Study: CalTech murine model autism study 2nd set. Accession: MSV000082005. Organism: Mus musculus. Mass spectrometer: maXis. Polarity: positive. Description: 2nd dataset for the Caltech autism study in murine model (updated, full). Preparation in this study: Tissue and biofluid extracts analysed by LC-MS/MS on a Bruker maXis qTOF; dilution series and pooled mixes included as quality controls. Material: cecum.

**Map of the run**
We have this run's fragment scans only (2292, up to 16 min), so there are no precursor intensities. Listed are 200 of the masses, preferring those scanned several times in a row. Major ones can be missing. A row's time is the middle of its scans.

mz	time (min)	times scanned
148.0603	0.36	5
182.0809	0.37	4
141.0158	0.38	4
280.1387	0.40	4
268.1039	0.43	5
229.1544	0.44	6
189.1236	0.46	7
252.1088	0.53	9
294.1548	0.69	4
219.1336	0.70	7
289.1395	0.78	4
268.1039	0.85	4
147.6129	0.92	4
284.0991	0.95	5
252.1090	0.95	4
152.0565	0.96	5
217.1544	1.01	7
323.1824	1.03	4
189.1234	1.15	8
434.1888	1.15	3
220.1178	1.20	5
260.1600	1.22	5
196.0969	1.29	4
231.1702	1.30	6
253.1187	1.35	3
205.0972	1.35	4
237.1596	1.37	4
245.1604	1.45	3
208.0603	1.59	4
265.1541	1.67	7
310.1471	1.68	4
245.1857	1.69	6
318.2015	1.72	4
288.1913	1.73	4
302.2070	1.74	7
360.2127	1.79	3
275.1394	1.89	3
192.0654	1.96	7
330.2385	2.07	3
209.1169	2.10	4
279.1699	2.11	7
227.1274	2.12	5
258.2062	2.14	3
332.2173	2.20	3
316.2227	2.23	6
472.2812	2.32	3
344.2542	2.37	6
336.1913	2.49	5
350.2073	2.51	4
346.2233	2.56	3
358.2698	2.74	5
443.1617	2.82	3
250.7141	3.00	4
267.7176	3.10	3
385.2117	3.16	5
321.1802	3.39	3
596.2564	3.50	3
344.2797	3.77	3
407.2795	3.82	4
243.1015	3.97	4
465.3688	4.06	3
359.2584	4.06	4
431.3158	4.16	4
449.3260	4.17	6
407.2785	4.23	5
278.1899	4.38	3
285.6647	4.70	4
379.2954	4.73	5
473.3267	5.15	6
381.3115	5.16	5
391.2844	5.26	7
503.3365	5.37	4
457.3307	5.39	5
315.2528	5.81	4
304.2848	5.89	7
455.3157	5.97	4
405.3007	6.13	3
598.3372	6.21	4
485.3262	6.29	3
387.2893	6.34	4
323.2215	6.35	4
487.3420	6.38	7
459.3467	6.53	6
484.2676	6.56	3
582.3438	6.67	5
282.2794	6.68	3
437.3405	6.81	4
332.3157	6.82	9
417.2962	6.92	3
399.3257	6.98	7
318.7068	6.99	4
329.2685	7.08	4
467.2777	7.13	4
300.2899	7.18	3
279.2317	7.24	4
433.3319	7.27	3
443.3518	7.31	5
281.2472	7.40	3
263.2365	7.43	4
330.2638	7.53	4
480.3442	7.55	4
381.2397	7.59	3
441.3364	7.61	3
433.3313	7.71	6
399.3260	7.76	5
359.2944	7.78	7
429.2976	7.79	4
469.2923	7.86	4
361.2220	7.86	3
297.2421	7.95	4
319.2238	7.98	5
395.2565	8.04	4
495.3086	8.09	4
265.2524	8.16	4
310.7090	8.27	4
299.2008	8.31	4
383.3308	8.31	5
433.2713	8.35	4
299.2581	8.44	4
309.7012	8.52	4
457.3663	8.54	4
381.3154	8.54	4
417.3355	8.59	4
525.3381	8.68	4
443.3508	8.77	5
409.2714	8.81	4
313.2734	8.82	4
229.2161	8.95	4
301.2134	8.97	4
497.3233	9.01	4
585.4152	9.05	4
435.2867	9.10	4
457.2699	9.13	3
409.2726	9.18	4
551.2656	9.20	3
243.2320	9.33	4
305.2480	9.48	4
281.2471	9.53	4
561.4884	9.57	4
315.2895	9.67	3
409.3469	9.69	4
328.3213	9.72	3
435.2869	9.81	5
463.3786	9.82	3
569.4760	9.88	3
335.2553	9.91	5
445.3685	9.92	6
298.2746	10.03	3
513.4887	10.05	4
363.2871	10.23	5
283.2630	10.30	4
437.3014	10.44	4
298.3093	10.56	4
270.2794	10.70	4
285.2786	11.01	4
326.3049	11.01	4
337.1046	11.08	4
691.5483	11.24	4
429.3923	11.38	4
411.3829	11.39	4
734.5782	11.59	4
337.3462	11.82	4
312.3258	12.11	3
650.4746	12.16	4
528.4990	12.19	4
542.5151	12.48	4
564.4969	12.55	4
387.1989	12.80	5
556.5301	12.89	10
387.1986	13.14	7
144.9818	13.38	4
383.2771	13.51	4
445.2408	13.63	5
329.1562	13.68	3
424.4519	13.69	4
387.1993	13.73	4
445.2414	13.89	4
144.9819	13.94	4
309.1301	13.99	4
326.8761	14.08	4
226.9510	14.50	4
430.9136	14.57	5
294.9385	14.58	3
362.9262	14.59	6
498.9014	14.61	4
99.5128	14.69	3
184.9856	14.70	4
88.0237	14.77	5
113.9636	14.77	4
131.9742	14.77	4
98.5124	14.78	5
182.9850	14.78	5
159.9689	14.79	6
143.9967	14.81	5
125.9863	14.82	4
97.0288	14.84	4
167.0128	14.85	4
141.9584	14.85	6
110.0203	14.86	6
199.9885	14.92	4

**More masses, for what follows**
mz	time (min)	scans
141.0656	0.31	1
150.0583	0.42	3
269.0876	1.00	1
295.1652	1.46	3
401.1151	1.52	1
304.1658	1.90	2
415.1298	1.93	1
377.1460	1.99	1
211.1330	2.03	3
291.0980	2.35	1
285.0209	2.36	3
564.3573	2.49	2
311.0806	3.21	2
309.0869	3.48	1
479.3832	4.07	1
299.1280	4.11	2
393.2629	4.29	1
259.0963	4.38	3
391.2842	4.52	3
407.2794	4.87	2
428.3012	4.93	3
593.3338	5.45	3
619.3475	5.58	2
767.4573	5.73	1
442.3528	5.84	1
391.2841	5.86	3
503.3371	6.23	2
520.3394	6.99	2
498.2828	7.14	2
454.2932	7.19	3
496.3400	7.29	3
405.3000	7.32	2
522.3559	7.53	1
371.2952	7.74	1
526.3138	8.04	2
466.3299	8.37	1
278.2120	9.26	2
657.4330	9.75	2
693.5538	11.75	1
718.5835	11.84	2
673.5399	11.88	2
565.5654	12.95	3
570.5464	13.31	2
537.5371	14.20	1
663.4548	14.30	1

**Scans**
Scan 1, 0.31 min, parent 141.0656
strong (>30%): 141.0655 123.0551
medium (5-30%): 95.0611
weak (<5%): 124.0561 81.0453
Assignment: Tentatively imidazole propionate, O=C(O)CCc1c[nH]cn1 (C6H8N2O2, [M+H]+). Likely class: Azoles.
Assigned peaks: 81.0453 = C4H5N2+; 95.0611 = C5H7N2+; 123.0551 = C6H7N2O+; 141.0655 = C6H9N2O2+ (precursor)
Possible structures for C6H8N2O2 [M+H]+ (probability): imidazole propionate, O=C(O)CCc1c[nH]cn1, p=52%; 2-(1,2-dihydropyrazin-2-yl)acetic acid, O=C(O)CC1C=NC=CN1, p=5%; other, p=43%

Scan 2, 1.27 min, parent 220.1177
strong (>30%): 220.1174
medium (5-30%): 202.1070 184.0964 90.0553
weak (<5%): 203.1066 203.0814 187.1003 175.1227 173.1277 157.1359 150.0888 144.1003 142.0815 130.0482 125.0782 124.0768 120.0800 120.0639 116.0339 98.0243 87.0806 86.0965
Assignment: Formula C9H17NO5, ion [M+H]+. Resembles pantothenic acid (CC(C)(CO)C(O)C(=O)NCCC(=O)O) but not peak for peak; possibly an isomer. Belongs to Organooxygen compounds.
Assigned peaks: 90.0553 = C3H8NO2+; 98.0243 = C4H4NO2+; 116.0339 = C4H6NO3+; 124.0768 = C7H10NO+; 184.0964 = C9H14NO3+; 202.1070 = C9H16NO4+; 220.1174 = C9H18NO5+ (precursor)

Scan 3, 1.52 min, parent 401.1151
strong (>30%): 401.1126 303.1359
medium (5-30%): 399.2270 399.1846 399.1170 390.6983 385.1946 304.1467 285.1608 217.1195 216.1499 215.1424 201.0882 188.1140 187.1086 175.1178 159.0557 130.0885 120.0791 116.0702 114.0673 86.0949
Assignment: Tentatively S-acetylphosphopantotheine, CC(=O)SCCNC(=O)CCNC(=O)C(O)C(C)(C)COP(=O)(O)O (C13H25N2O8PS, [M+H]+). A better scan would help confirm this.
Assigned peaks: 116.0702 = C5H10NO2+; 159.0557 = C9H7N2O+; 187.1086 = C8H15N2O3+; 217.1195 = C9H17N2O4+; 303.1359 = C13H23N2O4S+; 401.1126 = C13H26N2O8PS+ (precursor)
Possible structures for C13H25N2O8PS [M+H]+ (probability): S-acetylphosphopantotheine, CC(=O)SCCNC(=O)CCNC(=O)C(O)C(C)(C)COP(=O)(O)O, p=58%; other, p=42%

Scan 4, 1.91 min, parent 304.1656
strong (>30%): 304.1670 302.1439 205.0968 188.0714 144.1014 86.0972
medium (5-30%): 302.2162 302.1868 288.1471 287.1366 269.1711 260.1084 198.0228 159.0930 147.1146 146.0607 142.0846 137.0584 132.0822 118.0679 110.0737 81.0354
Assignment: [M+H]+ of C16H21N3O3; probably Val-trp, CC(C)C(N)C(=O)NC(Cc1c[nH]c2ccccc12)C(=O)O or a near isomer.

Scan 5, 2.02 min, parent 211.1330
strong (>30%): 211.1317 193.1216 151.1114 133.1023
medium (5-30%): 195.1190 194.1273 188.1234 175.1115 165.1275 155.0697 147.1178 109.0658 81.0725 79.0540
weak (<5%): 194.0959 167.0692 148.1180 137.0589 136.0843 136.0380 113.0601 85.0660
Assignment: C12H18O3, [M+H]+: Jasmonic acid or an isomer (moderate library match). CCC=CCC1C(=O)CCC1CC(=O)O. (Lipids and lipid-like molecules / Fatty Acyls).
Assigned peaks: 79.0540 = C6H7+; 85.0660 = C5H9O+; 109.0658 = C7H9O+; 133.1023 = C10H13+; 137.0589 = C8H9O2+; 147.1178 = C11H15+; 151.1114 = C10H15O+; 155.0697 = C8H11O3+; 165.1275 = C11H17O+; 175.1115 = C12H15O+; 193.1216 = C12H17O2+; 211.1317 = C12H19O3+ (precursor)

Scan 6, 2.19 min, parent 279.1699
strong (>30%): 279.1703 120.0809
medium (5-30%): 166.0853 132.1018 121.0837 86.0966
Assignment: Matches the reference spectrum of H-Phe-Leu-OH. Formula C15H22N2O3, ion [M+H]+, structure C(c1ccccc1)C(N)C(=O)NC(CC(C)C)C(=O)O. Ambiguous: Phenylalanylisoleucine (CCC(C)C(NC(=O)C(N)Cc1ccccc1)C(=O)O) fits too.
Assigned peaks: 86.0966 = C5H12N+; 120.0809 = C8H10N+; 132.1018 = C6H14NO2+; 279.1703 = C15H23N2O3+ (precursor)

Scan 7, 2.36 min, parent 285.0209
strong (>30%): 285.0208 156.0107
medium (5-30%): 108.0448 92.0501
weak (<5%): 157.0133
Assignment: Tentatively Sulfachloropyridazine, Nc1ccc(S(=O)(=O)Nc2ccc(Cl)nn2)cc1 (C10H9ClN4O2S, [M+H]+). Likely class: Benzene and substituted derivatives.
Assigned peaks: 92.0501 = C6H6N+; 108.0448 = C6H6NO+; 156.0107 = C6H6NO2S+; 285.0208 = C10H10ClN4O2S+ (precursor)
Possible structures for C10H9ClN4O2S [M+H]+ (probability): Sulfachloropyridazine, Nc1ccc(S(=O)(=O)Nc2ccc(Cl)nn2)cc1, p=65%; Sulfaclozine, Nc1ccc(S(=O)(=O)Nc2cncc(Cl)n2)cc1, p=4%; other, p=31%

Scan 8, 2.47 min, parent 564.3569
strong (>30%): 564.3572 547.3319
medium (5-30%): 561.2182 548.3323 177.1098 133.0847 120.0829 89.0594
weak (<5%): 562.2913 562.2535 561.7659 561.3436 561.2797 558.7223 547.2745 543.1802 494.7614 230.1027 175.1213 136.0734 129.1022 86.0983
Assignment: Likely dodecaethylene glycol, OCCOCCOCCOCCOCCOCCOCCOCCOCCOCCOCCOCCO (C24H50O13, [M+NH4]+).

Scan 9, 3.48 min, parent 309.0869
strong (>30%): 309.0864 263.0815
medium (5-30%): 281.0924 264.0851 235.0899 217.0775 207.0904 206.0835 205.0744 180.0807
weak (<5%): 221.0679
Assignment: Tentatively Flazin, O=C(O)c1cc2c([nH]c3ccccc32)c(-c2ccc(CO)o2)n1 (C17H12N2O4, [M+H]+).
Assigned peaks: 180.0807 = C13H10N+; 206.0835 = C14H10N2+•; 207.0904 = C14H11N2+; 217.0775 = C15H9N2+; 263.0815 = C16H11N2O2+; 281.0924 = C16H13N2O3+; 309.0864 = C17H13N2O4+ (precursor)
Possible structures for C17H12N2O4 [M+H]+ (probability): Flazin, O=C(O)c1cc2c([nH]c3ccccc32)c(-c2ccc(CO)o2)n1, p=50%; O=C1c2ncccc2-c2[nH]c(=O)c3cc(CO)c(CO)cc3c21, p=3%; other, p=47%

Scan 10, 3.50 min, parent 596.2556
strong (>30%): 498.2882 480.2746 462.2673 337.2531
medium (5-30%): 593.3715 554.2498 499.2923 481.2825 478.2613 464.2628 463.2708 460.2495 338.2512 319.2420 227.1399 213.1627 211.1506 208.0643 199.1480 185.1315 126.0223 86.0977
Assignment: [M+H]+ of C26H45NO10S2; a weak lead is 3-Sulfocholyltaurine, CC(CCC(=O)NCCS(=O)(=O)O)C1CCC2C3C(O)CC4CC(OS(=O)(=O)O)CCC4(C)C3CC(O)C12C or something close to it. Likely class: Steroids and steroid derivatives.
Assigned peaks: 86.0977 = C5H12N+; 126.0223 = C2H8NO3S+; 185.1315 = C14H17+; 199.1480 = C15H19+; 208.0643 = C7H14NO4S+; 211.1506 = C13H23S+; 213.1627 = C16H21+; 319.2420 = C24H31+; 337.2531 = C24H33O+; 464.2628 = C25H38NO7+; 498.2882 = C26H44NO6S+; 554.2498 = C24H44NO9S2+
Possible structures for C26H45NO10S2 [M+H]+ (probability): 3-Sulfocholyltaurine, CC(CCC(=O)NCCS(=O)(=O)O)C1CCC2C3C(O)CC4CC(OS(=O)(=O)O)CCC4(C)C3CC(O)C12C, p=17%; CC(CCC(=O)NCCS(=O)(=O)O)C1CCC2C3C(OS(=O)(=O)O)CC4CC(O)CCC4(C)C3CC(O)C12C, p=7%; CC(CCC(=O)NCCS(=O)(=O)O)C1CCC2C3C(OS(=O)(=O)O)C(O)C4CC(O)CCC4(C)C3CCC12C, p=3%; other, p=73%

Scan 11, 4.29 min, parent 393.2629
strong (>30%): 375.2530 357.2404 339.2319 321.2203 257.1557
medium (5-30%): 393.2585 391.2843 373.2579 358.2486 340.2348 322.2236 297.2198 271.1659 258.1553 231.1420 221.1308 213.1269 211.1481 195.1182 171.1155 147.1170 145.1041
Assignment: [M+H]+ of C23H36O5; a weak lead is CC(CC(=O)O)C1CCC2C3C(=O)CC4CC(O)CCC4(C)C3CC(O)C12C or something close to it.
Assigned peaks: 147.1170 = C11H15+; 195.1182 = C15H15+; 211.1481 = C16H19+; 213.1269 = C15H17O+; 297.2198 = C21H29O+; 321.2203 = C23H29O+; 339.2319 = C23H31O2+; 357.2404 = C23H33O3+; 358.2486 = C23H34O3+•; 375.2530 = C23H35O4+
Possible structures for C23H36O5 [M+H]+ (probability): CC(CC(=O)O)C1CCC2C3C(=O)CC4CC(O)CCC4(C)C3CC(O)C12C, p=40%; 20,22-dihydrodigoxigenin, CC12CCC(O)CC1CCC1C2CC(O)C2(C)C(C3COC(=O)C3)CCC12O, p=6%; other, p=54%

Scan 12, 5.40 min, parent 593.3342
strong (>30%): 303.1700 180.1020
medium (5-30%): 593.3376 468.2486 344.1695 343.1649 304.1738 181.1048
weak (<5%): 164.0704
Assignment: Tentatively Urobilinogen, CCC1=C(C)C(Cc2[nH]c(Cc3[nH]c(CC4NC(=O)C(C)=C4CC)c(C)c3CCC(=O)O)c(CCC(=O)O)c2C)NC1=O (C33H44N4O6, [M+H]+). Likely class: Tetrapyrroles and derivatives.
Assigned peaks: 164.0704 = C9H10NO2+; 180.1020 = C10H14NO2+; 303.1700 = C17H23N2O3+; 343.1649 = C19H23N2O4+; 468.2486 = C26H34N3O5+; 593.3376 = C33H45N4O6+ (precursor)
Possible structures for C33H44N4O6 [M+H]+ (probability): Urobilinogen, CCC1=C(C)C(Cc2[nH]c(Cc3[nH]c(CC4NC(=O)C(C)=C4CC)c(C)c3CCC(=O)O)c(CCC(=O)O)c2C)NC1=O, p=70%; CCC1=C(C)C(Cc2[nH]c(Cc3[nH]c(CC4NC(=O)C(CC)=C4C)c(C)c3CCC(=O)O)c(CCC(=O)O)c2C)NC1=O, p=6%; other, p=24%

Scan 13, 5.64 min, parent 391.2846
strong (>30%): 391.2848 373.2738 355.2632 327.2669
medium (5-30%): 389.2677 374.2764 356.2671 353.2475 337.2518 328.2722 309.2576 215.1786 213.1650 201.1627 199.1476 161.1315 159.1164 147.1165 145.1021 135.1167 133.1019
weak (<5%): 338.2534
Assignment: C24H38O4, [M+H]+: 12-Ketolithocholic acid or an isomer (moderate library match). CC(CCC(=O)O)C1CCC2C3CCC4CC(O)CCC4(C)C3CC(=O)C12C. Class: Lipids and lipid-like molecules / Steroids and steroid derivatives.
Assigned peaks: 133.1019 = C10H13+; 135.1167 = C10H15+; 145.1021 = C11H13+; 147.1165 = C11H15+; 159.1164 = C12H15+; 161.1315 = C12H17+; 199.1476 = C15H19+; 201.1627 = C15H21+; 213.1650 = C16H21+; 215.1786 = C16H23+; 309.2576 = C23H33+; 327.2669 = C23H35O+; 337.2518 = C24H33O+; 355.2632 = C24H35O2+; 373.2738 = C24H37O3+; 391.2848 = C24H39O4+ (precursor)

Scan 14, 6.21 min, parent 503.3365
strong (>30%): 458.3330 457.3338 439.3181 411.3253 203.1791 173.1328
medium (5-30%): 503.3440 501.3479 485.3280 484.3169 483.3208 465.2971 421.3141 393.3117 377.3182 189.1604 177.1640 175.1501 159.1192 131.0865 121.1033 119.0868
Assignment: [M+H]+ of C30H46O6; a weak lead is Medicagenic acid, CC1(C)CCC2(C(=O)O)CCC3(C)C(=CCC4C5(C)CC(O)C(O)C(C)(C(=O)O)C5CCC43C)C2C1 or something close to it.
Assigned peaks: 119.0868 = C9H11+; 131.0865 = C10H11+; 173.1328 = C13H17+; 177.1640 = C13H21+; 203.1791 = C15H23+; 377.3182 = C28H41+; 411.3253 = C28H43O2+; 439.3181 = C29H43O3+; 457.3338 = C29H45O4+; 484.3169 = C30H44O5+•; 485.3280 = C30H45O5+
Possible structures for C30H46O6 [M+H]+ (probability): Medicagenic acid, CC1(C)CCC2(C(=O)O)CCC3(C)C(=CCC4C5(C)CC(O)C(O)C(C)(C(=O)O)C5CCC43C)C2C1, p=45%; CC1CCC2(C(=O)O)CCC3(C(=O)O)C(=CCC4C5(C)CC(O)C(O)C(C)(C)C5CCC43C)C2C1C, p=5%; CC1CCC2(C(=O)O)CCC3(C)C(=CCC4C5(C)CC(O)C(O)C(C)(C(=O)O)C5CCC43C)C2C1C (in silico), p=3%; other, p=47%

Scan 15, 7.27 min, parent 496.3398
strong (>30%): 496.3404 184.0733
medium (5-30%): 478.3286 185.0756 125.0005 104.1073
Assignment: LPC 16:0, C24H50NO7P, [M+H]+; lysophosphatidylcholine by its class-specific fragments.
Assigned peaks: 104.1073 = C5H14NO+; 125.0005 = C2H6O4P+; 184.0733 = C5H15NO4P+; 478.3286 = C24H49NO6P+; 496.3404 = C24H51NO7P+ (precursor)

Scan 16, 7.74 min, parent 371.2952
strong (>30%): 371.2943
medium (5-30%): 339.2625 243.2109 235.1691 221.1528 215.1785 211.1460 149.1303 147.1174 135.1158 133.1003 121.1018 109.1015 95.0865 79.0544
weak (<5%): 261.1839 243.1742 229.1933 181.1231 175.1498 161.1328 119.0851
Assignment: [M+H-2H2O]+ of C25H42O4; probably Methyl Deoxycholate, COC(=O)CCC(C)C1CCC2C3CCC4CC(O)CCC4(C)C3CC(O)C12C or a near isomer. Likely class: Steroids and steroid derivatives.
Assigned peaks: 79.0544 = C6H7+; 95.0865 = C7H11+; 109.1015 = C8H13+; 119.0851 = C9H11+; 121.1018 = C9H13+; 133.1003 = C10H13+; 135.1158 = C10H15+; 147.1174 = C11H15+; 161.1328 = C12H17+; 181.1231 = C11H17O2+; 215.1785 = C16H23+; 221.1528 = C14H21O2+; 235.1691 = C15H23O2+; 243.1742 = C17H23O+; 243.2109 = C18H27+; 261.1839 = C17H25O2+; 371.2943 = C25H39O2+ (precursor)
Possible structures (probability): Methyl Deoxycholate, COC(=O)CCC(C)C1CCC2C3CCC4CC(O)CCC4(C)C3CC(O)C12C as [M+H-2H2O]+, p=24%; COC1CCC2(C)C(CCC3C2CC(O)C2(C)C(C(C)CCC(=O)O)CCC32)C1 as [M+H-2H2O]+, p=7%; COC1CC2C(CCC3CC(O)CCC32C)C2CCC(C(C)CCC(=O)O)C12C as [M+H-2H2O]+, p=5%; COC(=O)CCC(C)C1CCC2C3CCC4C=CCCC4(C)C3CC(O)C12C as [M+H-H2O]+, p=4%; other, p=60%

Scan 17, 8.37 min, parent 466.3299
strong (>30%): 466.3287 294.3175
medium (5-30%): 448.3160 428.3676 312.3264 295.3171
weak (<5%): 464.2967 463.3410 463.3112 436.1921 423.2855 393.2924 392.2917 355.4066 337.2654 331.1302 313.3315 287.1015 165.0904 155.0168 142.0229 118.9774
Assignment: Likely the lipid LPE O-18:1 (C23H48NO6P, [M+H]+).
Assigned peaks: 165.0904 = C10H13O2+; 294.3175 = C20H40N+; 312.3264 = C20H42NO+; 392.2917 = C20H43NO4P+; 423.2855 = C21H44O6P+; 448.3160 = C23H47NO5P+; 466.3287 = C23H49NO6P+ (precursor)

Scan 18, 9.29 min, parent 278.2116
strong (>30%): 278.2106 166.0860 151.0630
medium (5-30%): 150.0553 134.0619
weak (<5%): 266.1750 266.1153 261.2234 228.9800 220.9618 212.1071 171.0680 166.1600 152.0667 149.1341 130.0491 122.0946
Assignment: [M+H]+ of C17H27NO2; a weak lead is 2-Ethylhexyl 4-(dimethylamino)benzoate, CCCCC(CC)COC(=O)c1ccc(N(C)C)cc1 or something close to it. Likely class: Benzene and substituted derivatives. A better scan would help confirm this.
Assigned peaks: 150.0553 = C8H8NO2+; 151.0630 = C8H9NO2+•; 166.0860 = C9H12NO2+; 166.1600 = C11H20N+; 278.2106 = C17H28NO2+ (precursor)
Possible structures for C17H27NO2 [M+H]+ (probability): 2-Ethylhexyl 4-(dimethylamino)benzoate, CCCCC(CC)COC(=O)c1ccc(N(C)C)cc1, p=35%; Terbucarb, CNC(=O)Oc1c(C(C)(C)C)cc(C)cc1C(C)(C)C, p=12%; other, p=53%

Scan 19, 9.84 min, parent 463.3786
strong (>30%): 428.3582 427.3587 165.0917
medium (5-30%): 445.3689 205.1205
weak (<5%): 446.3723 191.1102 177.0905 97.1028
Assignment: [M+H]+ of C29H50O4; a weak lead is Cc1c(C)c2c(c(C)c1O)CCC(C)(CCCC(C)CCCC(C)(O)CCCC(C)(C)O)O2 or something close to it. Likely class: Prenol lipids.
Assigned peaks: 165.0917 = C10H13O2+; 177.0905 = C11H13O2+; 427.3587 = C29H47O2+; 445.3689 = C29H49O3+
Possible structures for C29H50O4 [M+H]+ (probability): Cc1c(C)c2c(c(C)c1O)CCC(C)(CCCC(C)CCCC(C)(O)CCCC(C)(C)O)O2, p=37%; CC1=C(C)C(=O)C(CCC(C)(O)CCCC(C)CCCC(C)CCCC(C)(C)O)=C(C)C1=O, p=10%; Cc1c(C)c2c(c(C)c1O)CCC(C)(CCCC(C)CC(O)CC(C)CCCC(C)(C)O)O2, p=9%; Cc1c(C)c2c(c(C)c1O)CC(O)C(C)(CCCC(C)CCCC(C)CCCC(C)CO)O2 (in silico), p=4%; other, p=40%

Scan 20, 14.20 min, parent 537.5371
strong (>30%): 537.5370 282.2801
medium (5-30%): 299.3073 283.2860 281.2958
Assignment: [M+H]+ of C34H68N2O2; a weak lead is N-[2-(hexadecanoylamino)ethyl]hexadecanamide, CCCCCCCCCCCCCCCC(=O)NCCNC(=O)CCCCCCCCCCCCCCC or something close to it. Likely class: Fatty Acyls.
Assigned peaks: 281.2958 = C18H37N2+; 282.2801 = C18H36NO+; 299.3073 = C18H39N2O+; 537.5370 = C34H69N2O2+ (precursor)
Possible structures for C34H68N2O2 [M+H]+ (probability): N-[2-(hexadecanoylamino)ethyl]hexadecanamide, CCCCCCCCCCCCCCCC(=O)NCCNC(=O)CCCCCCCCCCCCCCC, p=39%; other, p=61%

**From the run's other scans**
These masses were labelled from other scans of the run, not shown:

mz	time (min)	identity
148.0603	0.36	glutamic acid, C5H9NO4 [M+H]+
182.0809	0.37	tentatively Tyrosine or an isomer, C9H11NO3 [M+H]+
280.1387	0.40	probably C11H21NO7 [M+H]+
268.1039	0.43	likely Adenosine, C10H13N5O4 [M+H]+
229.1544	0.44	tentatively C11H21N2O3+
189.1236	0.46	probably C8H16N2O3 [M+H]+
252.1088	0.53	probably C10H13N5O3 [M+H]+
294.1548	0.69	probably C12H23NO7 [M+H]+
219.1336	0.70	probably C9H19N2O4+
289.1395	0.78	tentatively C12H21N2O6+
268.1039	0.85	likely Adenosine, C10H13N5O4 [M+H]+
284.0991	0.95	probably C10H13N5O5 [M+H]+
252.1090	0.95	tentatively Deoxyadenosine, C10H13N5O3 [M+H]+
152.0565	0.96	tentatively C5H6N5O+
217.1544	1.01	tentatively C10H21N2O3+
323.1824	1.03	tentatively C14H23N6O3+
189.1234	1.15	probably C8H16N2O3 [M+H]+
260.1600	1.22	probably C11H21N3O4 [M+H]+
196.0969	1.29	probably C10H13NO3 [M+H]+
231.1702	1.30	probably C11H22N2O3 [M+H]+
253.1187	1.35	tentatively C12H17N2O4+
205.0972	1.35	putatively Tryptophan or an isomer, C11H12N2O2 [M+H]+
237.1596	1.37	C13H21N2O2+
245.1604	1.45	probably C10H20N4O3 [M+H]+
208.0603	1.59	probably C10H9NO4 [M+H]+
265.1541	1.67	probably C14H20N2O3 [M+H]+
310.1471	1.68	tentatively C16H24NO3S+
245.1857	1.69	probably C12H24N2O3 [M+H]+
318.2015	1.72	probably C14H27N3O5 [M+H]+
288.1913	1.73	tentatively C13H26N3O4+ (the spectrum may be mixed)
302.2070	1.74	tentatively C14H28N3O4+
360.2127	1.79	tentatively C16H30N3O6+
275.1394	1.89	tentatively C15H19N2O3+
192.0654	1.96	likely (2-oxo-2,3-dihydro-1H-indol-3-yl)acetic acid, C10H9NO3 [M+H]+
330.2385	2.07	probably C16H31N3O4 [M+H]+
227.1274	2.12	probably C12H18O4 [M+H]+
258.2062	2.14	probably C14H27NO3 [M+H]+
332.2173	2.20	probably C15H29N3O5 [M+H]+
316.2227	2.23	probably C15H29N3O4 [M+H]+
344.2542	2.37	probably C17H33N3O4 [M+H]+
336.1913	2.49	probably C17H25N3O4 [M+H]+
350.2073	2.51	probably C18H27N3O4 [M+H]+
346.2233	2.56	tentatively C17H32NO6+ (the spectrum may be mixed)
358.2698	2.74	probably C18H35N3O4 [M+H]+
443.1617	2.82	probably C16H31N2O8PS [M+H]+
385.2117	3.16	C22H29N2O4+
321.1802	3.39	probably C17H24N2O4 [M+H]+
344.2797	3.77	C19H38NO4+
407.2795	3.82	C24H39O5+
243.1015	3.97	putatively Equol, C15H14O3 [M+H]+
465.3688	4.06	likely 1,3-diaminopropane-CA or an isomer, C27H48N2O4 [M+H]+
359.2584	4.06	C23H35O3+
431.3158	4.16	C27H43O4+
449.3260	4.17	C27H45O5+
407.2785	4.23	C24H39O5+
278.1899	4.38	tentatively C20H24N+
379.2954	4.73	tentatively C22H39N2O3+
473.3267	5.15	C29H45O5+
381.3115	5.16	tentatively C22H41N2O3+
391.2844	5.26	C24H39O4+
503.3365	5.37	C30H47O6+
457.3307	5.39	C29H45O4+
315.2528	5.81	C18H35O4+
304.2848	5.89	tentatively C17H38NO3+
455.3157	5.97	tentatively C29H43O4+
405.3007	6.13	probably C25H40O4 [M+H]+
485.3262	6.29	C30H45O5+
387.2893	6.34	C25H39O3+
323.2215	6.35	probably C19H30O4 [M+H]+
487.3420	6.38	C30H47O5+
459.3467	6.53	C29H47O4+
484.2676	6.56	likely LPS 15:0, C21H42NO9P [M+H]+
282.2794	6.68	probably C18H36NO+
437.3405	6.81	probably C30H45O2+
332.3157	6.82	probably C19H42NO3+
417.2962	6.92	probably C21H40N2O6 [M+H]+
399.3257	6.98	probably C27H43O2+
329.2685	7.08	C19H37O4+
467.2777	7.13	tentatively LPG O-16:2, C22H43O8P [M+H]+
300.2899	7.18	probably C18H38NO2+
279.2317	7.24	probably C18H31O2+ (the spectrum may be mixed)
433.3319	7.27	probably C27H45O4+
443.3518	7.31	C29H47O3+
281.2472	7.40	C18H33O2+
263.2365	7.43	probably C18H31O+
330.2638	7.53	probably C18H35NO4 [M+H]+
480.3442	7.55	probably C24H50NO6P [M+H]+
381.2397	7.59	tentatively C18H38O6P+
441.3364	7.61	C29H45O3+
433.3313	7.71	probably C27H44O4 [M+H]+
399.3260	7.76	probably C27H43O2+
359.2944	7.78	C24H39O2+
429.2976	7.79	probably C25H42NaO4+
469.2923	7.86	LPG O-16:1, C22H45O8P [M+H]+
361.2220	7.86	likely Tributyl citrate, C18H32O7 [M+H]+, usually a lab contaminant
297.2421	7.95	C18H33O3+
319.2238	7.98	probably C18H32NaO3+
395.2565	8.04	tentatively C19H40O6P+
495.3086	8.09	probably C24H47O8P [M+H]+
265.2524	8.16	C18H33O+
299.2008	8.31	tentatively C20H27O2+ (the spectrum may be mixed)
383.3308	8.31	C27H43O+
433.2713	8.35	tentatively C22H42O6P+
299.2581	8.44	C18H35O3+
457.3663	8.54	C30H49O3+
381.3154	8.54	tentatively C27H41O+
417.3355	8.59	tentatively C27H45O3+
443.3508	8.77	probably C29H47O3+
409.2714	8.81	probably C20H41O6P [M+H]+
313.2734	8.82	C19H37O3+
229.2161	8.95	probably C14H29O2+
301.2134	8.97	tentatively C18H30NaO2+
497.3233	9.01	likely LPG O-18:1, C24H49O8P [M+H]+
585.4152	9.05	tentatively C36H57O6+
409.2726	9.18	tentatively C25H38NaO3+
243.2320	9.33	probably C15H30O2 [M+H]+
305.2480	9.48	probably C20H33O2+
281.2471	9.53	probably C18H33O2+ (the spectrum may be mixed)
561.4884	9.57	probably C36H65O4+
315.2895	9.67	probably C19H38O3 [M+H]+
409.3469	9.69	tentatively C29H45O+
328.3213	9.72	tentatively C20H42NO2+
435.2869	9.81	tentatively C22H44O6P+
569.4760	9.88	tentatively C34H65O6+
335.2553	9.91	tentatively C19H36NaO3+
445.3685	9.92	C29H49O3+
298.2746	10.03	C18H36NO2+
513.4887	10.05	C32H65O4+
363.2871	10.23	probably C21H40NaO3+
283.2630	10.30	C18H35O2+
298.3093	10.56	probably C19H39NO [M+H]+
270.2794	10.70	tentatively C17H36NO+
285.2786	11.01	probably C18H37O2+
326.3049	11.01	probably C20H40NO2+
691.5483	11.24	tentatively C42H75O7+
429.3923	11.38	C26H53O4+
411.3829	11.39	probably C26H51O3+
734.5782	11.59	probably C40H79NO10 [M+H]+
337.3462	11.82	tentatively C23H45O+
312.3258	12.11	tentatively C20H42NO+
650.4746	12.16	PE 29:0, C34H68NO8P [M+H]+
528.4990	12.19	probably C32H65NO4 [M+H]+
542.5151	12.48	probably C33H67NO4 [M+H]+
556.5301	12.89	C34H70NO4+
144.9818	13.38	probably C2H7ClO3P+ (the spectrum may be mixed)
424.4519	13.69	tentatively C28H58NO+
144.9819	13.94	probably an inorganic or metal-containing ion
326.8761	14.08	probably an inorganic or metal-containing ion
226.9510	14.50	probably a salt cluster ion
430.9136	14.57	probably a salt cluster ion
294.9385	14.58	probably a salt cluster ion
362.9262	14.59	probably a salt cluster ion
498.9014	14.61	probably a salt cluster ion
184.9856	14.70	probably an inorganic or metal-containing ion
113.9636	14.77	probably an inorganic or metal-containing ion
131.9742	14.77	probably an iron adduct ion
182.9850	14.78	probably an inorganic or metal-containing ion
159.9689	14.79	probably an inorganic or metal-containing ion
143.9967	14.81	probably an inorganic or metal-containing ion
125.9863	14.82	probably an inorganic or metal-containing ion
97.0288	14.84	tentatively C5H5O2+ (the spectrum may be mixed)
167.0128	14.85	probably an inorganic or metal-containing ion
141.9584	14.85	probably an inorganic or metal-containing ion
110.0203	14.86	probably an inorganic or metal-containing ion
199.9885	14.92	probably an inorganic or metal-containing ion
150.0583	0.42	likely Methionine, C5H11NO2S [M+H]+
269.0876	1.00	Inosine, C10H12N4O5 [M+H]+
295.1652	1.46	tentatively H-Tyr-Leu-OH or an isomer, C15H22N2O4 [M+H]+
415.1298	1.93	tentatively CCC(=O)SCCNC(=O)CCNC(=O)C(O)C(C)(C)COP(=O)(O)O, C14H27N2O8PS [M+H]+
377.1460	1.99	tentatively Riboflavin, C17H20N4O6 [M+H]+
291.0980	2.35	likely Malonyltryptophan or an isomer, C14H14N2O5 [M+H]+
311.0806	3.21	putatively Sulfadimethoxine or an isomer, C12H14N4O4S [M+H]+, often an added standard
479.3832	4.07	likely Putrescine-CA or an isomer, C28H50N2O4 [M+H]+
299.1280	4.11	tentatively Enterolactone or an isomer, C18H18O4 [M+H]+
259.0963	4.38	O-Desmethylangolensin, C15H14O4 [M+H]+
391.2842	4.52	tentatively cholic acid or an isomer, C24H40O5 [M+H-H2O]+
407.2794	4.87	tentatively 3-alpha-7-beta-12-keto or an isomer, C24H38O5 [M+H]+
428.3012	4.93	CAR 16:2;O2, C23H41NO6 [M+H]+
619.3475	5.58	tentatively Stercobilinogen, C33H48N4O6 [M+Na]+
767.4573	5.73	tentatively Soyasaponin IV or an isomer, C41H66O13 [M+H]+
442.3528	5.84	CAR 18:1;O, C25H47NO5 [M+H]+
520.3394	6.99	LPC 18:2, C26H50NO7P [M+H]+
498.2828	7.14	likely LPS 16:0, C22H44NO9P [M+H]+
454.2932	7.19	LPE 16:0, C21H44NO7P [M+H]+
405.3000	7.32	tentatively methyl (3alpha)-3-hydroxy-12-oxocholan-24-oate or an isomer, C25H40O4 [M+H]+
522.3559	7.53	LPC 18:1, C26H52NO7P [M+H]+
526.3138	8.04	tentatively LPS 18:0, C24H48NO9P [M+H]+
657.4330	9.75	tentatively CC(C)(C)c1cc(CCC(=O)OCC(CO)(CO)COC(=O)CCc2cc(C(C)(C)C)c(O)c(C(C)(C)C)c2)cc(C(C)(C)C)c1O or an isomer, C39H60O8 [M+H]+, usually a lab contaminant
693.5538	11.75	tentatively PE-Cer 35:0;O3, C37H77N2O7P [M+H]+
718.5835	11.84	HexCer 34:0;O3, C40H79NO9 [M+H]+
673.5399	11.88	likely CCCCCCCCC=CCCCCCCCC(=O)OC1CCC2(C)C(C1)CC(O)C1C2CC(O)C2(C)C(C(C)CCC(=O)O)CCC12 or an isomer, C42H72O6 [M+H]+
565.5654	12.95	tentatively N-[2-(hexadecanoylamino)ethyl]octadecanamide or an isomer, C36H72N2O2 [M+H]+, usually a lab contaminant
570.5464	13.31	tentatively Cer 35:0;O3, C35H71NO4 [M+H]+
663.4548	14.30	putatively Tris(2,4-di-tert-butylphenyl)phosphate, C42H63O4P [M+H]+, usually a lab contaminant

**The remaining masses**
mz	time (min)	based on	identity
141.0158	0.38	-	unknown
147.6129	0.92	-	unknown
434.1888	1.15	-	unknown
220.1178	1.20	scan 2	tentatively pantothenic acid or an isomer, C9H17NO5 [M+H]+
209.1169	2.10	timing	probably [M+H-H2O]+ of the molecule that gives 227.1274 (C12H18O4)
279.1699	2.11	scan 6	putatively H-Phe-Leu-OH or an isomer, C15H22N2O3 [M+H]+
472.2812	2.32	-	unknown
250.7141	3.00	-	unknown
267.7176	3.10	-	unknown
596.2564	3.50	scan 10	tentatively 3-Sulfocholyltaurine or an isomer, C26H45NO10S2 [M+H]+
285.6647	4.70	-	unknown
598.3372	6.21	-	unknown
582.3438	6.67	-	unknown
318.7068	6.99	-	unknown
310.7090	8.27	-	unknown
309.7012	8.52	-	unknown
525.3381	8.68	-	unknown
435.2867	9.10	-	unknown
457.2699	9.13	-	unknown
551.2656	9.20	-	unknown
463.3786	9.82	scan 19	tentatively Cc1c(C)c2c(c(C)c1O)CCC(C)(CCCC(C)CCCC(C)(O)CCCC(C)(C)O)O2 or an isomer, C29H50O4 [M+H]+
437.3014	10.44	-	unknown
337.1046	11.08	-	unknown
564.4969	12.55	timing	probably [M+Na]+ of the molecule that gives 542.5151 (C33H67NO4)
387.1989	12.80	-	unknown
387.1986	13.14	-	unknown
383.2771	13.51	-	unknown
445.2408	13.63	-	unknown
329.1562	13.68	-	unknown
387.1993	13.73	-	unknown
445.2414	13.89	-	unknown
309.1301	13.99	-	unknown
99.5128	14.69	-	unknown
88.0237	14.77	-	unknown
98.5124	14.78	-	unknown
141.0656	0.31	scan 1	tentatively imidazole propionate, C6H8N2O2 [M+H]+
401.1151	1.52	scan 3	tentatively S-acetylphosphopantotheine, C13H25N2O8PS [M+H]+
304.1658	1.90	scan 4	likely Val-trp or an isomer, C16H21N3O3 [M+H]+
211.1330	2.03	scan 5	tentatively Jasmonic acid or an isomer, C12H18O3 [M+H]+
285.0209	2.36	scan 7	tentatively Sulfachloropyridazine, C10H9ClN4O2S [M+H]+, often an added standard
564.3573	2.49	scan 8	likely dodecaethylene glycol, C24H50O13 [M+NH4]+, usually a lab contaminant
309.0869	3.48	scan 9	tentatively Flazin, C17H12N2O4 [M+H]+
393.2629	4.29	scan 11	tentatively CC(CC(=O)O)C1CCC2C3C(=O)CC4CC(O)CCC4(C)C3CC(O)C12C or an isomer, C23H36O5 [M+H]+
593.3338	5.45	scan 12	tentatively Urobilinogen, C33H44N4O6 [M+H]+
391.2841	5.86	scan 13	tentatively 12-Ketolithocholic acid or an isomer, C24H38O4 [M+H]+
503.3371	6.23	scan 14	tentatively Medicagenic acid or an isomer, C30H46O6 [M+H]+
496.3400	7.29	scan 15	LPC 16:0, C24H50NO7P [M+H]+
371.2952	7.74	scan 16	likely Methyl Deoxycholate or an isomer, C25H42O4 [M+H-2H2O]+
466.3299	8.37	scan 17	likely LPE O-18:1, C23H48NO6P [M+H]+
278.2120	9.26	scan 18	tentatively 2-Ethylhexyl 4-(dimethylamino)benzoate or an isomer, C17H27NO2 [M+H]+
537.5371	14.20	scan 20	tentatively N-[2-(hexadecanoylamino)ethyl]hexadecanamide or an isomer, C34H68N2O2 [M+H]+, usually a lab contaminant

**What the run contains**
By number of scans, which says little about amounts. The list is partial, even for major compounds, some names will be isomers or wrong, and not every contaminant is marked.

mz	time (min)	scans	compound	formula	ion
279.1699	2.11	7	putatively H-Phe-Leu-OH or an isomer	C15H22N2O3	[M+H]+
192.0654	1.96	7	likely (2-oxo-2,3-dihydro-1H-indol-3-yl)acetic acid	C10H9NO3	[M+H]+
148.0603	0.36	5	glutamic acid	C5H9NO4	[M+H]+
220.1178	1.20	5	tentatively pantothenic acid or an isomer	C9H17NO5	[M+H]+
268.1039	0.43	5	likely Adenosine	C10H13N5O4	[M+H]+
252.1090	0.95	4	tentatively Deoxyadenosine	C10H13N5O3	[M+H]+
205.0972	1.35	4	putatively Tryptophan or an isomer	C11H12N2O2	[M+H]+
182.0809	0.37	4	tentatively Tyrosine or an isomer	C9H11NO3	[M+H]+
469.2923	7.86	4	LPG O-16:1	C22H45O8P	[M+H]+
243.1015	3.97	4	putatively Equol	C15H14O3	[M+H]+
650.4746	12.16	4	PE 29:0	C34H68NO8P	[M+H]+
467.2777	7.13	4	tentatively LPG O-16:2	C22H43O8P	[M+H]+
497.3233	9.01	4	likely LPG O-18:1	C24H49O8P	[M+H]+
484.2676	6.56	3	likely LPS 15:0	C21H42NO9P	[M+H]+
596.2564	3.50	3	tentatively 3-Sulfocholyltaurine or an isomer	C26H45NO10S2	[M+H]+
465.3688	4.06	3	likely 1,3-diaminopropane-CA or an isomer	C27H48N2O4	[M+H]+
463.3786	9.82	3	tentatively Cc1c(C)c2c(c(C)c1O)CCC(C)(CCCC(C)CCCC(C)(O)CCCC(C)(C)O)O2 or an isomer	C29H50O4	[M+H]+
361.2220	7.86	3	likely Tributyl citrate, usually a lab contaminant	C18H32O7	[M+H]+
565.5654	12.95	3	tentatively N-[2-(hexadecanoylamino)ethyl]octadecanamide or an isomer, usually a lab contaminant	C36H72N2O2	[M+H]+
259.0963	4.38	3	O-Desmethylangolensin	C15H14O4	[M+H]+
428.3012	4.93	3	CAR 16:2;O2	C23H41NO6	[M+H]+
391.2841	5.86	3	tentatively 12-Ketolithocholic acid or an isomer	C24H38O4	[M+H]+
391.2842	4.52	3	tentatively cholic acid or an isomer	C24H40O5	[M+H-H2O]+
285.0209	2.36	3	tentatively Sulfachloropyridazine, often an added standard	C10H9ClN4O2S	[M+H]+
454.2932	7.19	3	LPE 16:0	C21H44NO7P	[M+H]+
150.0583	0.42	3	likely Methionine	C5H11NO2S	[M+H]+
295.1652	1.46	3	tentatively H-Tyr-Leu-OH or an isomer	C15H22N2O4	[M+H]+
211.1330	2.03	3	tentatively Jasmonic acid or an isomer	C12H18O3	[M+H]+
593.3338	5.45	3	tentatively Urobilinogen	C33H44N4O6	[M+H]+
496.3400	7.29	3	LPC 16:0	C24H50NO7P	[M+H]+
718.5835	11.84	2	HexCer 34:0;O3	C40H79NO9	[M+H]+
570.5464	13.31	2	tentatively Cer 35:0;O3	C35H71NO4	[M+H]+
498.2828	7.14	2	likely LPS 16:0	C22H44NO9P	[M+H]+
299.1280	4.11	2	tentatively Enterolactone or an isomer	C18H18O4	[M+H]+
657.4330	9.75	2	tentatively CC(C)(C)c1cc(CCC(=O)OCC(CO)(CO)COC(=O)CCc2cc(C(C)(C)C)c(O)c(C(C)(C)C)c2)cc(C(C)(C)C)c1O or an isomer, usually a lab contaminant	C39H60O8	[M+H]+
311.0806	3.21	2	putatively Sulfadimethoxine or an isomer, often an added standard	C12H14N4O4S	[M+H]+
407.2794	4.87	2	tentatively 3-alpha-7-beta-12-keto or an isomer	C24H38O5	[M+H]+
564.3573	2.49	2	likely dodecaethylene glycol, usually a lab contaminant	C24H50O13	[M+NH4]+
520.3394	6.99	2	LPC 18:2	C26H50NO7P	[M+H]+
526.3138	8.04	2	tentatively LPS 18:0	C24H48NO9P	[M+H]+
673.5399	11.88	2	likely CCCCCCCCC=CCCCCCCCC(=O)OC1CCC2(C)C(C1)CC(O)C1C2CC(O)C2(C)C(C(C)CCC(=O)O)CCC12 or an isomer	C42H72O6	[M+H]+
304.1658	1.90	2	likely Val-trp or an isomer	C16H21N3O3	[M+H]+
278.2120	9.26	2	tentatively 2-Ethylhexyl 4-(dimethylamino)benzoate or an isomer	C17H27NO2	[M+H]+
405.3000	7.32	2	tentatively methyl (3alpha)-3-hydroxy-12-oxocholan-24-oate or an isomer	C25H40O4	[M+H]+
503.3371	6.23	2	tentatively Medicagenic acid or an isomer	C30H46O6	[M+H]+
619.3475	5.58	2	tentatively Stercobilinogen	C33H48N4O6	[M+Na]+
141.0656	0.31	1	tentatively imidazole propionate	C6H8N2O2	[M+H]+
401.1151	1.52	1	tentatively S-acetylphosphopantotheine	C13H25N2O8PS	[M+H]+
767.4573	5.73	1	tentatively Soyasaponin IV or an isomer	C41H66O13	[M+H]+
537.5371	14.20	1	tentatively N-[2-(hexadecanoylamino)ethyl]hexadecanamide or an isomer, usually a lab contaminant	C34H68N2O2	[M+H]+
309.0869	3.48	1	tentatively Flazin	C17H12N2O4	[M+H]+
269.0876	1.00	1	Inosine	C10H12N4O5	[M+H]+
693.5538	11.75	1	tentatively PE-Cer 35:0;O3	C37H77N2O7P	[M+H]+
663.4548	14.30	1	putatively Tris(2,4-di-tert-butylphenyl)phosphate, usually a lab contaminant	C42H63O4P	[M+H]+
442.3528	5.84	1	CAR 18:1;O	C25H47NO5	[M+H]+
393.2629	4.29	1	tentatively CC(CC(=O)O)C1CCC2C3C(=O)CC4CC(O)CCC4(C)C3CC(O)C12C or an isomer	C23H36O5	[M+H]+
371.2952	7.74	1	likely Methyl Deoxycholate or an isomer	C25H42O4	[M+H-2H2O]+
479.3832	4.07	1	likely Putrescine-CA or an isomer	C28H50N2O4	[M+H]+
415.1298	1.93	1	tentatively CCC(=O)SCCNC(=O)CCNC(=O)C(O)C(C)(C)COP(=O)(O)O	C14H27N2O8PS	[M+H]+
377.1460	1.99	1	tentatively Riboflavin	C17H20N4O6	[M+H]+
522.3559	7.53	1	LPC 18:1	C26H52NO7P	[M+H]+
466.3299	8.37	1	likely LPE O-18:1	C23H48NO6P	[M+H]+
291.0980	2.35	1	likely Malonyltryptophan or an isomer	C14H14N2O5	[M+H]+